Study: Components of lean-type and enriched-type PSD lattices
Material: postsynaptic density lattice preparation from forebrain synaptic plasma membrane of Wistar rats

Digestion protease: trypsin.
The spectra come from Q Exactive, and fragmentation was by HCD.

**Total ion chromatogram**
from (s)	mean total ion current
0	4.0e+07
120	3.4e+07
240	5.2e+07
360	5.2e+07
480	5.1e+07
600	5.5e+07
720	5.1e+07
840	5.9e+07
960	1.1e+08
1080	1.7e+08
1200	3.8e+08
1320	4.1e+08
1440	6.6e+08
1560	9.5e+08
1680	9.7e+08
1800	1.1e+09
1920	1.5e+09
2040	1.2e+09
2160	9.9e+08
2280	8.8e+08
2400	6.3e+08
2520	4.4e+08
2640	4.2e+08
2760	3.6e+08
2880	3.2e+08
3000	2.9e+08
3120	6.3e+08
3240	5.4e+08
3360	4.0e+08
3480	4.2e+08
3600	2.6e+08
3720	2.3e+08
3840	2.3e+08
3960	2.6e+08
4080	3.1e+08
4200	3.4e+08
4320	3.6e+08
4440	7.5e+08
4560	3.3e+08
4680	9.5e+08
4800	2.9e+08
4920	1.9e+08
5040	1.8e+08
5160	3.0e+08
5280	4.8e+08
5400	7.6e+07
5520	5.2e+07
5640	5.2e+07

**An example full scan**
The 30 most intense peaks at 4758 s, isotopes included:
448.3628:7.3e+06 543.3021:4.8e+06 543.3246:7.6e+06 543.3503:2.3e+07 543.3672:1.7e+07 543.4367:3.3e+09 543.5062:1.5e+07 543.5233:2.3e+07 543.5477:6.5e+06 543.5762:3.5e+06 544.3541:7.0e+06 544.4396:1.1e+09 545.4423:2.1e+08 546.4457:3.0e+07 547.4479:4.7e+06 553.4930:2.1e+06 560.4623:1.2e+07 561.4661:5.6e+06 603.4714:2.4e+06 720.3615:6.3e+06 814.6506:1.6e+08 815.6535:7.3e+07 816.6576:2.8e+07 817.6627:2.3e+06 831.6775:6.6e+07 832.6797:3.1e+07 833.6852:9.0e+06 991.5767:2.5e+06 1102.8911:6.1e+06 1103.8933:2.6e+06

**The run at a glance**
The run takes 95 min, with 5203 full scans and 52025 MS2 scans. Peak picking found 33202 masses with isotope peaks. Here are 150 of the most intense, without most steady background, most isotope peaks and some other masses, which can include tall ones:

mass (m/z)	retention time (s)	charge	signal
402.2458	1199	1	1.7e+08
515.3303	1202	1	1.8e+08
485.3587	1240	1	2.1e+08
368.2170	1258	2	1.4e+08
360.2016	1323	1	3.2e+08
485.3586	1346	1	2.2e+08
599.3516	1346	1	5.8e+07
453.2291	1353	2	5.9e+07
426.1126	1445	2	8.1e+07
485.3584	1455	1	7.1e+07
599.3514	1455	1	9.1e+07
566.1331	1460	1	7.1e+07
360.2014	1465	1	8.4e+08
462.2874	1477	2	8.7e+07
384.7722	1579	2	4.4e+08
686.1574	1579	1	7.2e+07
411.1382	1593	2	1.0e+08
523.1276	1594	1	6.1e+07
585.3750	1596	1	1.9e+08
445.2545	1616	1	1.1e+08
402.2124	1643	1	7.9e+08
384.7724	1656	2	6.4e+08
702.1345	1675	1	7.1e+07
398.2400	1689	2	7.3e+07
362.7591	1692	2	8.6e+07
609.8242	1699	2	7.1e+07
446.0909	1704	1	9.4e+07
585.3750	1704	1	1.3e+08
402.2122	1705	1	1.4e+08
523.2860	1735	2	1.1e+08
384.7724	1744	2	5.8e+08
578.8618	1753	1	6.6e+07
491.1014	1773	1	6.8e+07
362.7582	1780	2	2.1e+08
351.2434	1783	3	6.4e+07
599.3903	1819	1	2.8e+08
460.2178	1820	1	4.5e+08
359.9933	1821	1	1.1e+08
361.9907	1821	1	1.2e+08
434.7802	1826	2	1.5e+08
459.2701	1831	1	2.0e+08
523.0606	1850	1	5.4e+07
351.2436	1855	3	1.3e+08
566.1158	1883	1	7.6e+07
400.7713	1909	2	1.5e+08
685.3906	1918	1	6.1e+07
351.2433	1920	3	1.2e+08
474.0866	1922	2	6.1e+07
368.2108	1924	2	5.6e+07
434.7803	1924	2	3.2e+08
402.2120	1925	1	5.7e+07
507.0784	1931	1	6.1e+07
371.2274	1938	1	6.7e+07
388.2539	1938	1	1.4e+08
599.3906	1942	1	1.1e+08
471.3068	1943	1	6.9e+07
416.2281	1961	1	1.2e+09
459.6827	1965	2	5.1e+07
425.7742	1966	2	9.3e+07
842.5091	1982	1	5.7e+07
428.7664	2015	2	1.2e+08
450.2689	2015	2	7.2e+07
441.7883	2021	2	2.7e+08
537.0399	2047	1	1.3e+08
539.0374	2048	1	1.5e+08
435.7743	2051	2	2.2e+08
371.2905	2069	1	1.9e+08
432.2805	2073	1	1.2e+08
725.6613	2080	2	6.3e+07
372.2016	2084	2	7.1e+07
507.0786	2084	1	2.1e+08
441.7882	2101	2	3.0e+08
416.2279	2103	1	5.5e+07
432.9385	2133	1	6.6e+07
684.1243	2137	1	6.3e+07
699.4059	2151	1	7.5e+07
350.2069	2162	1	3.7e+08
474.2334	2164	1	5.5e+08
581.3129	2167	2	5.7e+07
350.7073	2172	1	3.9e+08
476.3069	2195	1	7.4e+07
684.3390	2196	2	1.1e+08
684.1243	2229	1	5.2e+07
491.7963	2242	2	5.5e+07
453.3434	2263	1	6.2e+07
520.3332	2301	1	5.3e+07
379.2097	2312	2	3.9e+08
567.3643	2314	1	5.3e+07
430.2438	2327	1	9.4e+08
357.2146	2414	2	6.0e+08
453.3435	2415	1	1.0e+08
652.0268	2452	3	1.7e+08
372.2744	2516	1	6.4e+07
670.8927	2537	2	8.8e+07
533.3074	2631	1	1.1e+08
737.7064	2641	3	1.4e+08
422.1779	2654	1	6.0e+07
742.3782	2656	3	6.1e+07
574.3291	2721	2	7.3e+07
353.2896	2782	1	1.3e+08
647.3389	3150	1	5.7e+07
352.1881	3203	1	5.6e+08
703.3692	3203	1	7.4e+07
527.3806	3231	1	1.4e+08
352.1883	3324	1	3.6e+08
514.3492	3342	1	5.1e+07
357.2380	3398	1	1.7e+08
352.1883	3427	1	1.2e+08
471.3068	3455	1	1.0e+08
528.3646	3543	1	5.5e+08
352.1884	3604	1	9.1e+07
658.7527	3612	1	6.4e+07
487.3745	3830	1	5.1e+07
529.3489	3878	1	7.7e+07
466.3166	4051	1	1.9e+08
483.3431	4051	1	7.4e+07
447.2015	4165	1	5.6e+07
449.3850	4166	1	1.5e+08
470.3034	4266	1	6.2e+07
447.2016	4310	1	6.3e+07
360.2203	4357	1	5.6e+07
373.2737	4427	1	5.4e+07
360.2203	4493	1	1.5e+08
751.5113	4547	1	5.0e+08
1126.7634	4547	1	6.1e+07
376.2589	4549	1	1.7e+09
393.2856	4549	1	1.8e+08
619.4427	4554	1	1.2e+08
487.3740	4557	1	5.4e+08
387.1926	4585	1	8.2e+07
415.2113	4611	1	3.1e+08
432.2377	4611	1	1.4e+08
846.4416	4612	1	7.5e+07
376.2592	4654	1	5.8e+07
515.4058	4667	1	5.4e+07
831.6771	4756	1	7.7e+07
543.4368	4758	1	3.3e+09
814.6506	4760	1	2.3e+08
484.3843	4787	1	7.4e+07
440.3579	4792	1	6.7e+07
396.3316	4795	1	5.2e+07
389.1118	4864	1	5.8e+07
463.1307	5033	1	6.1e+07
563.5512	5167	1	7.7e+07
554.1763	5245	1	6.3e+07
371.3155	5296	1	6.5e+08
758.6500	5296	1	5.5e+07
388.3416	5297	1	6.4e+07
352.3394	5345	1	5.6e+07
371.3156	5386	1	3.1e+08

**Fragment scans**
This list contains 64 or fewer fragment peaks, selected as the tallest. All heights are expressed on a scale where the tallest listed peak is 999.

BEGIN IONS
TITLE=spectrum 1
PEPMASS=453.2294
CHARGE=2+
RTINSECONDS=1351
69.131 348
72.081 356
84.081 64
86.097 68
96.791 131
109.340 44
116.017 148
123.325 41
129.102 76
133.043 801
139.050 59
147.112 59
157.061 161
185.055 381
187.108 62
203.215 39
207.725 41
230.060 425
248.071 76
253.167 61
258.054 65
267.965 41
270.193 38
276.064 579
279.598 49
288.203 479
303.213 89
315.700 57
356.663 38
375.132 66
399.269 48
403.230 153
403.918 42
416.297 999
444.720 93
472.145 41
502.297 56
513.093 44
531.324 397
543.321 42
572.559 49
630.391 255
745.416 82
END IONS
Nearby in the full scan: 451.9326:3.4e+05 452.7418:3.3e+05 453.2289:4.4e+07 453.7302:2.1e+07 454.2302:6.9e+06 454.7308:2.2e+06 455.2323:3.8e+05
Best candidate: C[Carbamidomethyl]DVDIRK
Confidence: 99%
What each peak is: 72.081 is imm. V | 84.081 is imm. K-NH3 | 86.097 is imm. L/I | 129.102 is y1-H2O | 133.043 is a1 | 147.112 is y1 | 248.071 is a2 | 258.054 is b2-H2O | 270.193 is int. IR | 276.064 is b2 | 303.213 is y2 | 315.700 is y5^2+ | 375.132 is b3 | 399.269 is y3-NH3 | 416.297 is y3 | 444.720 is parent-NH3^2+ | 472.145 is b4-H2O | 531.324 is y4 | 630.391 is y5 | 745.416 is y6

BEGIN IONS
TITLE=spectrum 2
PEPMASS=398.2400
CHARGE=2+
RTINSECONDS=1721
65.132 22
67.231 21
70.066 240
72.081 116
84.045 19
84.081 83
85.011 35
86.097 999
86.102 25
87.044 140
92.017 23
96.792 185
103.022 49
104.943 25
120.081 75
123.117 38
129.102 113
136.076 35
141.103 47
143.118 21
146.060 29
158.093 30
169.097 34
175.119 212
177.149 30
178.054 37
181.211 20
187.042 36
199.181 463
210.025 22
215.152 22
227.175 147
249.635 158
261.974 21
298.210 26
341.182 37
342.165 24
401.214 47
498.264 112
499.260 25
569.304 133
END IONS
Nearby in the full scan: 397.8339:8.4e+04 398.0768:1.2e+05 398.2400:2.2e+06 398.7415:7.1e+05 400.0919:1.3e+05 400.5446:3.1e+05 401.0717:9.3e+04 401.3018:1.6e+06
Best candidate: IIAPPER
Confidence: 80%
What each peak is: 70.066 is imm. P | 84.045 is imm. E-H2O | 86.097 is imm. L/I | 141.103 is int. AP-CO | 158.093 is y1-NH3 | 169.097 is int. AP | 175.119 is y1 | 199.181 is a2 | 227.175 is b2 | 249.635 is y4^2+ | 298.210 is b3 | 401.214 is y3 | 498.264 is y4 | 569.304 is y5

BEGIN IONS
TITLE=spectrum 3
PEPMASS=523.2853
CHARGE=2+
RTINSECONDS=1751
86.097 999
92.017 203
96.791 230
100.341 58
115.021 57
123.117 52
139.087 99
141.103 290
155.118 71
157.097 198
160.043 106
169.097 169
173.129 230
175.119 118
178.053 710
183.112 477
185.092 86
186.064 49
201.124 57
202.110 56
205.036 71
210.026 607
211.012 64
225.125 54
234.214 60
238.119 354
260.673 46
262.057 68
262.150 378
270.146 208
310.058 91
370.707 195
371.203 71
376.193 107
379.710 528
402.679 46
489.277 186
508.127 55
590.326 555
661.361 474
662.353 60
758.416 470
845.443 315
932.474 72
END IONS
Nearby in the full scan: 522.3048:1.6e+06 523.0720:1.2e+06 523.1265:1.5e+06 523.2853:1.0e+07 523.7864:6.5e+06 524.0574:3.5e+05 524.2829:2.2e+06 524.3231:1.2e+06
Best candidate: LSSPATLNSR
Confidence: 99%
What each peak is: 86.097 is imm. L/I | 141.103 is int. PA-CO | 157.097 is int. SP-CO | 169.097 is int. PA | 173.129 is a2 | 175.119 is y1 | 183.112 is b2-H2O | 185.092 is int. SP | 201.124 is b2 | 262.150 is y2 | 270.146 is b3-H2O | 370.707 is y7-H2O^2+ | 376.193 is y3 | 379.710 is y7^2+ | 489.277 is y4 | 590.326 is y5 | 661.361 is y6 | 758.416 is y7 | 845.443 is y8 | 932.474 is y9

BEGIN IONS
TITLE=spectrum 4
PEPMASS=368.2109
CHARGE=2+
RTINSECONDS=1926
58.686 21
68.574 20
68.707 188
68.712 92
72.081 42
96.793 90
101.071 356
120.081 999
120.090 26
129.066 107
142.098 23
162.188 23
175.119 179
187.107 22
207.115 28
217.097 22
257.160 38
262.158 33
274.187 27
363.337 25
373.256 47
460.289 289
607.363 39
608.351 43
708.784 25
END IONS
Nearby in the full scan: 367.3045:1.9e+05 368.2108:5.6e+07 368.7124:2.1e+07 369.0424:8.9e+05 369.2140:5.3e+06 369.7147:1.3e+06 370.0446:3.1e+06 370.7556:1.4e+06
Best candidate: GAFSVVR
Confidence: 99%
What each peak is: 72.081 is imm. V | 101.071 is a2 | 120.081 is imm. F | 129.066 is b2 | 175.119 is y1 | 187.107 is int. SV | 257.160 is y2-NH3 | 274.187 is y2 | 373.256 is y3 | 460.289 is y4 | 607.363 is y5

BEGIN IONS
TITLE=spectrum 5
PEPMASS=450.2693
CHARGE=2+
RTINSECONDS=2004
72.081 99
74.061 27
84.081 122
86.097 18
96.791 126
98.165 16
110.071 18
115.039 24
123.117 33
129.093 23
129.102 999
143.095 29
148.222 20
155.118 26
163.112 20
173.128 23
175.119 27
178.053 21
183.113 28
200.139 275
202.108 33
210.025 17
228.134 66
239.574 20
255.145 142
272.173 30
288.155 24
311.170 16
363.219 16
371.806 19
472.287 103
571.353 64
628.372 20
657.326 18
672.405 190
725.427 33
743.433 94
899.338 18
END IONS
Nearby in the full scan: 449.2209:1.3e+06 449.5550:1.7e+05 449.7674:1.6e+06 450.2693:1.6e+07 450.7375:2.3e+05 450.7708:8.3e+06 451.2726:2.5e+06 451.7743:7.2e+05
Best candidate: [Carbamidomethyl]-VATVSLPR
Confidence: 85%
What each peak is: 72.081 is imm. V | 74.061 is imm. T | 86.097 is imm. L/I | 129.102 is a1 | 175.119 is y1 | 200.139 is a2 | 228.134 is b2 | 255.145 is y2-NH3 | 272.173 is y2 | 288.155 is int. TVS | 311.170 is b3-H2O | 363.219 is y7-H2O^2+ | 472.287 is y4 | 571.353 is y5 | 628.372 is b6 | 672.405 is y6 | 725.427 is b7 | 743.433 is y7

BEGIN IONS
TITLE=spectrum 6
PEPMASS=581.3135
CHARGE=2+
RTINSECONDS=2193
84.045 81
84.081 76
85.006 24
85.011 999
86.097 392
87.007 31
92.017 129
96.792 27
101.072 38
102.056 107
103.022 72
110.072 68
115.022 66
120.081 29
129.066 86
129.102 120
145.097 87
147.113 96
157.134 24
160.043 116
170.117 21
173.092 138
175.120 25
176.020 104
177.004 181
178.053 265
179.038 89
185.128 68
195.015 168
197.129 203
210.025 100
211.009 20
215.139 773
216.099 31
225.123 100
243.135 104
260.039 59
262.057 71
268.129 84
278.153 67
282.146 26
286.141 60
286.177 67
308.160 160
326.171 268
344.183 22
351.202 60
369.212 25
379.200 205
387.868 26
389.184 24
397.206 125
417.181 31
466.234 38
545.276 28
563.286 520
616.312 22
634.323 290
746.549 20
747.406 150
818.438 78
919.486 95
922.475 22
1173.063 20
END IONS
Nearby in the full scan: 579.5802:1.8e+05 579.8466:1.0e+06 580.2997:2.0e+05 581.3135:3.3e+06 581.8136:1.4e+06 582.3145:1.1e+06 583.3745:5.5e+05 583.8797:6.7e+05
Best candidate: EITALAPSTMK
Confidence: 99%
What each peak is: 84.045 is imm. E-H2O | 84.081 is imm. K-NH3 | 86.097 is imm. L/I | 102.056 is a1 | 129.102 is y1-H2O | 145.097 is int. TA-CO | 147.113 is y1 | 157.134 is int. AL-CO | 173.092 is int. TA | 185.128 is int. AL | 215.139 is a2 | 225.123 is b2-H2O | 243.135 is b2 | 268.129 is int. PST-H2O | 278.153 is y2 | 282.146 is y5^2+ | 286.141 is int. PST | 286.177 is int. ITA | 326.171 is b3-H2O | 344.183 is b3 | 369.212 is int. LAPS | 379.200 is y3 | 397.206 is b4-H2O | 417.181 is int. PSTM | 466.234 is y4 | 545.276 is y5-H2O | 563.286 is y5 | 616.312 is y6-H2O | 634.323 is y6 | 747.406 is y7 | 818.438 is y8 | 919.486 is y9

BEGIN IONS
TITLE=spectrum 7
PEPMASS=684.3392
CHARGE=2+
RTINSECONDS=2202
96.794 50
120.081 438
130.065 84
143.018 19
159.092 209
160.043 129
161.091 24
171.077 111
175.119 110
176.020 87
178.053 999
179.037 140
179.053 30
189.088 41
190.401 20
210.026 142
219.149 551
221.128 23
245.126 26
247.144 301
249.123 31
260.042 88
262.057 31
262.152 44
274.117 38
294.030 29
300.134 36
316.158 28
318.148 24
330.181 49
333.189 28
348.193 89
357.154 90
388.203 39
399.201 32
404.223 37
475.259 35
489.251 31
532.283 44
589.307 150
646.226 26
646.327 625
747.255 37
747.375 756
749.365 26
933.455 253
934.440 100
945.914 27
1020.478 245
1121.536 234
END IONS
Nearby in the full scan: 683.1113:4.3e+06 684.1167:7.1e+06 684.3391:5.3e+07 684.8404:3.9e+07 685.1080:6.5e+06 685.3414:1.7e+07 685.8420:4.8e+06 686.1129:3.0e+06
Best candidate: VFTSWTGGGAAASR
Confidence: 99%
What each peak is: 120.081 is imm. F | 159.092 is imm. W | 161.091 is int. TS-CO | 171.077 is int. TS-H2O | 175.119 is y1 | 189.088 is int. TS | 219.149 is a2 | 221.128 is int. FT-CO | 245.126 is y2-NH3 | 247.144 is b2 | 249.123 is int. FT | 262.152 is y2 | 274.117 is int. SW | 316.158 is y3-NH3 | 330.181 is b3-H2O | 333.189 is y3 | 348.193 is b3 | 404.223 is y4 | 475.259 is y5 | 532.283 is y6 | 589.307 is y7 | 646.327 is y8 | 747.375 is y9 | 933.455 is y10 | 1020.478 is y11 | 1121.536 is y12

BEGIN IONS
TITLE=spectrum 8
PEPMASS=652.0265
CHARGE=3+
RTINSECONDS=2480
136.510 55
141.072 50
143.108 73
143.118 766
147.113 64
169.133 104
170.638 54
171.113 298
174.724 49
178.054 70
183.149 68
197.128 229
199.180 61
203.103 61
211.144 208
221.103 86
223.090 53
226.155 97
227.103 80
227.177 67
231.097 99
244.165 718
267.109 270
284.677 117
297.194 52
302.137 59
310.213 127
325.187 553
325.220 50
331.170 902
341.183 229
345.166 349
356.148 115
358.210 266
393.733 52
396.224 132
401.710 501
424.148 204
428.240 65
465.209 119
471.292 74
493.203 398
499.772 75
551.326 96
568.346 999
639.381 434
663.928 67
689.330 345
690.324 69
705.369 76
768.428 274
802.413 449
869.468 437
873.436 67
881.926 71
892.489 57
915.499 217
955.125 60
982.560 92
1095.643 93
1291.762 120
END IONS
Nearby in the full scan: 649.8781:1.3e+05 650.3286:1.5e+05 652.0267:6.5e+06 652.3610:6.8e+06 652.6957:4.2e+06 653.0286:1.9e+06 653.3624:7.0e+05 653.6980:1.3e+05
Best candidate: VAPEEHPVLLTEAPLNPK
Confidence: 95%
What each peak is: 143.118 is a2 | 147.113 is y1 | 169.133 is int. PV-CO | 171.113 is b2 | 183.149 is int. PL-CO | 197.128 is int. PV | 199.180 is int. LL-CO | 203.103 is int. TE-CO | 211.144 is int. PL | 226.155 is y2-H2O | 227.103 is int. PE | 227.177 is int. LL | 231.097 is int. TE | 244.165 is y2 | 267.109 is int. EH | 284.677 is y5^2+ | 302.137 is int. TEA | 310.213 is int. PVL | 325.187 is int. PLN | 341.183 is y3-NH3 | 356.148 is int. PEE | 358.210 is y3 | 396.224 is int. APLN | 471.292 is y4 | 493.203 is int. PEEH | 551.326 is y5-NH3 | 568.346 is y5 | 639.381 is y6 | 689.330 is int. PEEHPV | 768.428 is y7 | 869.468 is y8 | 892.489 is y16^2+ | 982.560 is y9 | 1095.643 is y10 | 1291.762 is y12

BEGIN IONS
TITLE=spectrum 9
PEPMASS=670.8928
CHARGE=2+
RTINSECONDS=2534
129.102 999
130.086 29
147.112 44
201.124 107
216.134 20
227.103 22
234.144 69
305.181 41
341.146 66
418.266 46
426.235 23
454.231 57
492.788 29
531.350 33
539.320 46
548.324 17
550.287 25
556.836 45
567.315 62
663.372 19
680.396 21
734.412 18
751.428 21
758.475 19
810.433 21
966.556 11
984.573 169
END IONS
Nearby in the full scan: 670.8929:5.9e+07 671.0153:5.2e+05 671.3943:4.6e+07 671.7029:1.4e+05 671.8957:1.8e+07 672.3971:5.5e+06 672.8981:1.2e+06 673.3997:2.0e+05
Best candidate: DLKPENLLLASK
Confidence: 99%
What each peak is: 129.102 is y1-H2O | 130.086 is y1-NH3 | 147.112 is y1 | 201.124 is a2 | 216.134 is y2-H2O | 234.144 is y2 | 305.181 is y3 | 341.146 is int. PEN | 418.266 is y4 | 454.231 is int. PENL | 492.788 is y9^2+ | 531.350 is y5 | 548.324 is y10-NH3^2+ | 556.836 is y10^2+ | 567.315 is int. PENLL | 680.396 is int. PENLLL | 758.475 is y7 | 810.433 is b7 | 966.556 is y9-H2O | 984.573 is y9

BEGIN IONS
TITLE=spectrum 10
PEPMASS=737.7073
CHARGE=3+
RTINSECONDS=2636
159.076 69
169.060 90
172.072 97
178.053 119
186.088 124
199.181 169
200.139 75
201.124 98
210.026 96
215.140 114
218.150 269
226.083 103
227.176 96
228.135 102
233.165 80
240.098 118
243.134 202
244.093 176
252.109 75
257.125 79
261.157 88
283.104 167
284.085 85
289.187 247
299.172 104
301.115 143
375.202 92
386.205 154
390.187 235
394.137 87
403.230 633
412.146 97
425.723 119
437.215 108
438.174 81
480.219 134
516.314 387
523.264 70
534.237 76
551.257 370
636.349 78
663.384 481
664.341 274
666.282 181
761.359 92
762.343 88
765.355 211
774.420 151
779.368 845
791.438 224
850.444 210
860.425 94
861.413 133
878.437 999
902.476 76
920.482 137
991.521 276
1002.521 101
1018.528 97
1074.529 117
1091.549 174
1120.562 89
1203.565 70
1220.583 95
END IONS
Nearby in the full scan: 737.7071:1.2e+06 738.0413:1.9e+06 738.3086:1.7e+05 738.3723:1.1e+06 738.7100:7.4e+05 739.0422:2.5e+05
Best candidate: LGEHNIDVLEGNEQFINAAK
Confidence: 99%
What each peak is: 172.072 is int. GN | 186.088 is int. NA | 200.139 is y2-H2O | 201.124 is y2-NH3 | 215.140 is int. LE-CO | 218.150 is y2 | 226.083 is int. NE-H2O | 228.135 is int. NI | 243.134 is int. LE | 244.093 is int. NE | 252.109 is int. HN | 257.125 is int. NAA | 283.104 is int. EGN-H2O | 289.187 is y3 | 299.172 is int. INA | 301.115 is int. EGN | 375.202 is int. FIN | 386.205 is y4-NH3 | 390.187 is b7^2+ | 403.230 is y4 | 437.215 is b4 | 438.174 is int. GEHN | 480.219 is int. HNID | 516.314 is y5 | 523.264 is a5 | 551.257 is b5 | 636.349 is a6 | 663.384 is y6 | 664.341 is b6 | 761.359 is b7-H2O | 762.343 is b7-NH3 | 774.420 is y7-NH3 | 779.368 is b7 | 791.438 is y7 | 850.444 is a8 | 860.425 is b8-H2O | 861.413 is b8-NH3 | 878.437 is b8 | 902.476 is y8-H2O | 920.482 is y8 | 991.521 is b9 | 1074.529 is y10-NH3 | 1091.549 is y10 | 1120.562 is b10 | 1203.565 is y11-NH3 | 1220.583 is y11

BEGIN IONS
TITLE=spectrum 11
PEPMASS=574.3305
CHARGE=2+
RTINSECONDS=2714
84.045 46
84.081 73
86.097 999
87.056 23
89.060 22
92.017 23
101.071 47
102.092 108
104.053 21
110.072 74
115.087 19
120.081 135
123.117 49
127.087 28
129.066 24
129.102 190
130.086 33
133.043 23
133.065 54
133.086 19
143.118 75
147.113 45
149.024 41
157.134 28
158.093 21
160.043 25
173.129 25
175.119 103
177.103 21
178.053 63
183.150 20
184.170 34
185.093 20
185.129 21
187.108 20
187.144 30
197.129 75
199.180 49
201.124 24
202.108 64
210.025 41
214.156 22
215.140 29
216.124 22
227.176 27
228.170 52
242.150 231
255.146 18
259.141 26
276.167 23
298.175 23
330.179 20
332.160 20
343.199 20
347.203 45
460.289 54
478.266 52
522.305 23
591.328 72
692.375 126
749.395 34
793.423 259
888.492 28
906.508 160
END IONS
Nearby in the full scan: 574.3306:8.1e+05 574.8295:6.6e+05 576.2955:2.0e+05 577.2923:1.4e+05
Best candidate: GAILTTMLATR
Confidence: 99%
What each peak is: 86.097 is imm. L/I | 101.071 is a2 | 104.053 is imm. M | 129.066 is b2 | 157.134 is int. AI-CO | 158.093 is y1-NH3 | 175.119 is y1 | 185.129 is int. AI | 187.144 is int. LT-CO | 197.129 is int. LT-H2O | 199.180 is int. IL-CO | 214.156 is a3 | 215.140 is int. LT | 227.176 is int. IL | 242.150 is b3 | 259.141 is y2-NH3 | 276.167 is y2 | 330.179 is y3-NH3 | 347.203 is y3 | 460.289 is y4 | 591.328 is y5 | 692.375 is y6 | 793.423 is y7 | 888.492 is y8-H2O | 906.508 is y8

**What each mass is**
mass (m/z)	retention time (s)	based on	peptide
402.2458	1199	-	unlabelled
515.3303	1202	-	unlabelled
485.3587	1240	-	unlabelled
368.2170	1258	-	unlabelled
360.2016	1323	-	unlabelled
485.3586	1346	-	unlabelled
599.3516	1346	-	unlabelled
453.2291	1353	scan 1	C[Carbamidomethyl]DVDIRK
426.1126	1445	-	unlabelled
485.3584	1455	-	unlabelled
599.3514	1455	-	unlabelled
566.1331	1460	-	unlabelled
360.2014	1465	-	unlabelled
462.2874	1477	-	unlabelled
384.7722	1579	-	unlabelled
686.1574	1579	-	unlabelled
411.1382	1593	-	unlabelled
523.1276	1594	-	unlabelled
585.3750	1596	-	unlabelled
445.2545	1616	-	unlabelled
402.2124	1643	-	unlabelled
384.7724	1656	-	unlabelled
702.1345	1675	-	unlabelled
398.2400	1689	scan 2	IIAPPER (uncertain)
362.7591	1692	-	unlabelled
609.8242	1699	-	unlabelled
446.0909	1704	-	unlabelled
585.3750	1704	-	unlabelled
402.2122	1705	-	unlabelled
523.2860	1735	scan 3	LSSPATLNSR
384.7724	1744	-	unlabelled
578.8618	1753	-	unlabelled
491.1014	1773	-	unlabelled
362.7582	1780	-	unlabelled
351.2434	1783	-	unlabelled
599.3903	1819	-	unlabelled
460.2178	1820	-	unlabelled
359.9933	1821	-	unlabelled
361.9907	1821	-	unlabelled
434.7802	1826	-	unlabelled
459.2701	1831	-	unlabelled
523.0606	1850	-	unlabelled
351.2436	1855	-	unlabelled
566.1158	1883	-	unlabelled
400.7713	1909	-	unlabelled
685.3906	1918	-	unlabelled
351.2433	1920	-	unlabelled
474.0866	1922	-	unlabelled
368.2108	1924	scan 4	GAFSVVR
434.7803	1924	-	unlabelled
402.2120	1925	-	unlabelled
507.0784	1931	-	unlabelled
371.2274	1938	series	likely an ethoxylated polymer, one of a series 44.026 Da apart in neutral mass
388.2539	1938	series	likely an ethoxylated polymer, one of a series 44.026 Da apart in neutral mass
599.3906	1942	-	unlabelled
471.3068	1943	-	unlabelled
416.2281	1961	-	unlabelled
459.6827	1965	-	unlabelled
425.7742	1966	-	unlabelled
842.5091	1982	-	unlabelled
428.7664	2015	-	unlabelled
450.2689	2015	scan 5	[Carbamidomethyl]-VATVSLPR
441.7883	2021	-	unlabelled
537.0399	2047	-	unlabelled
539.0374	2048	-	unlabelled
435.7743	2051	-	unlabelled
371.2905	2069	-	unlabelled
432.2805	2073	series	likely an ethoxylated polymer, one of a series 44.026 Da apart in neutral mass
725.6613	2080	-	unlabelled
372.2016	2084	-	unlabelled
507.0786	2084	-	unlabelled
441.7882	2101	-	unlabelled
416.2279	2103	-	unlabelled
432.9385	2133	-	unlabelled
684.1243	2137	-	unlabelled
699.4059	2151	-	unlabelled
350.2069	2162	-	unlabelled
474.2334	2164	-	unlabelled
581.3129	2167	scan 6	EITALAPSTMK
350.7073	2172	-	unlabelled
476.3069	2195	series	likely an ethoxylated polymer, one of a series 44.026 Da apart in neutral mass
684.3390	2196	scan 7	VFTSWTGGGAAASR
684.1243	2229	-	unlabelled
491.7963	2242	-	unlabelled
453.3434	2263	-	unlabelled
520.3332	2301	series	likely an ethoxylated polymer, one of a series 44.026 Da apart in neutral mass
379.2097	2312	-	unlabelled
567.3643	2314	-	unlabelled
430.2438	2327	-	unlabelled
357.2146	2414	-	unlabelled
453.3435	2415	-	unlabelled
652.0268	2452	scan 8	VAPEEHPVLLTEAPLNPK
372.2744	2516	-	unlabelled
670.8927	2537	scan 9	DLKPENLLLASK
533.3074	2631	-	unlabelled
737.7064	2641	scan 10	LGEHNIDVLEGNEQFINAAK
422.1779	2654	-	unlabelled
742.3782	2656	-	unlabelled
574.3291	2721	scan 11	GAILTTMLATR
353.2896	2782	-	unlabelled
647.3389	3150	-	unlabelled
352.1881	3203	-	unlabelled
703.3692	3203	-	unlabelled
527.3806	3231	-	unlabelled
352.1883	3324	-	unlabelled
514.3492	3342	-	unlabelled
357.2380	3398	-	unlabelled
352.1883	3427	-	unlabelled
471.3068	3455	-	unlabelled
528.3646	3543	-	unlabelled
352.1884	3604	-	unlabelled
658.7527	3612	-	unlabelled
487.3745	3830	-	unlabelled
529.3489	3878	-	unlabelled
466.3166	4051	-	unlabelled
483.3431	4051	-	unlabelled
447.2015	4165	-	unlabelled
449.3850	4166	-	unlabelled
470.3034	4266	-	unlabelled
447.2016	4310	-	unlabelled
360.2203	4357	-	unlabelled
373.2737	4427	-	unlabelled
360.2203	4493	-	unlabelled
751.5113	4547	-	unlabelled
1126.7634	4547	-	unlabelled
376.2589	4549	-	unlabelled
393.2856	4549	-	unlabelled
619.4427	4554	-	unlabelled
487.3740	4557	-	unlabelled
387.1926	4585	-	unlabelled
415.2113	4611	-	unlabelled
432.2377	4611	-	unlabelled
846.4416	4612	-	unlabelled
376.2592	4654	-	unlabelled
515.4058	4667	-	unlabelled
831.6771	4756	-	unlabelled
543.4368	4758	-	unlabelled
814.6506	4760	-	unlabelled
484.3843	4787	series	likely an ethoxylated polymer, one of a series 44.026 Da apart in neutral mass
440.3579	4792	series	likely an ethoxylated polymer, one of a series 44.026 Da apart in neutral mass
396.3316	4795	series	likely an ethoxylated polymer, one of a series 44.026 Da apart in neutral mass
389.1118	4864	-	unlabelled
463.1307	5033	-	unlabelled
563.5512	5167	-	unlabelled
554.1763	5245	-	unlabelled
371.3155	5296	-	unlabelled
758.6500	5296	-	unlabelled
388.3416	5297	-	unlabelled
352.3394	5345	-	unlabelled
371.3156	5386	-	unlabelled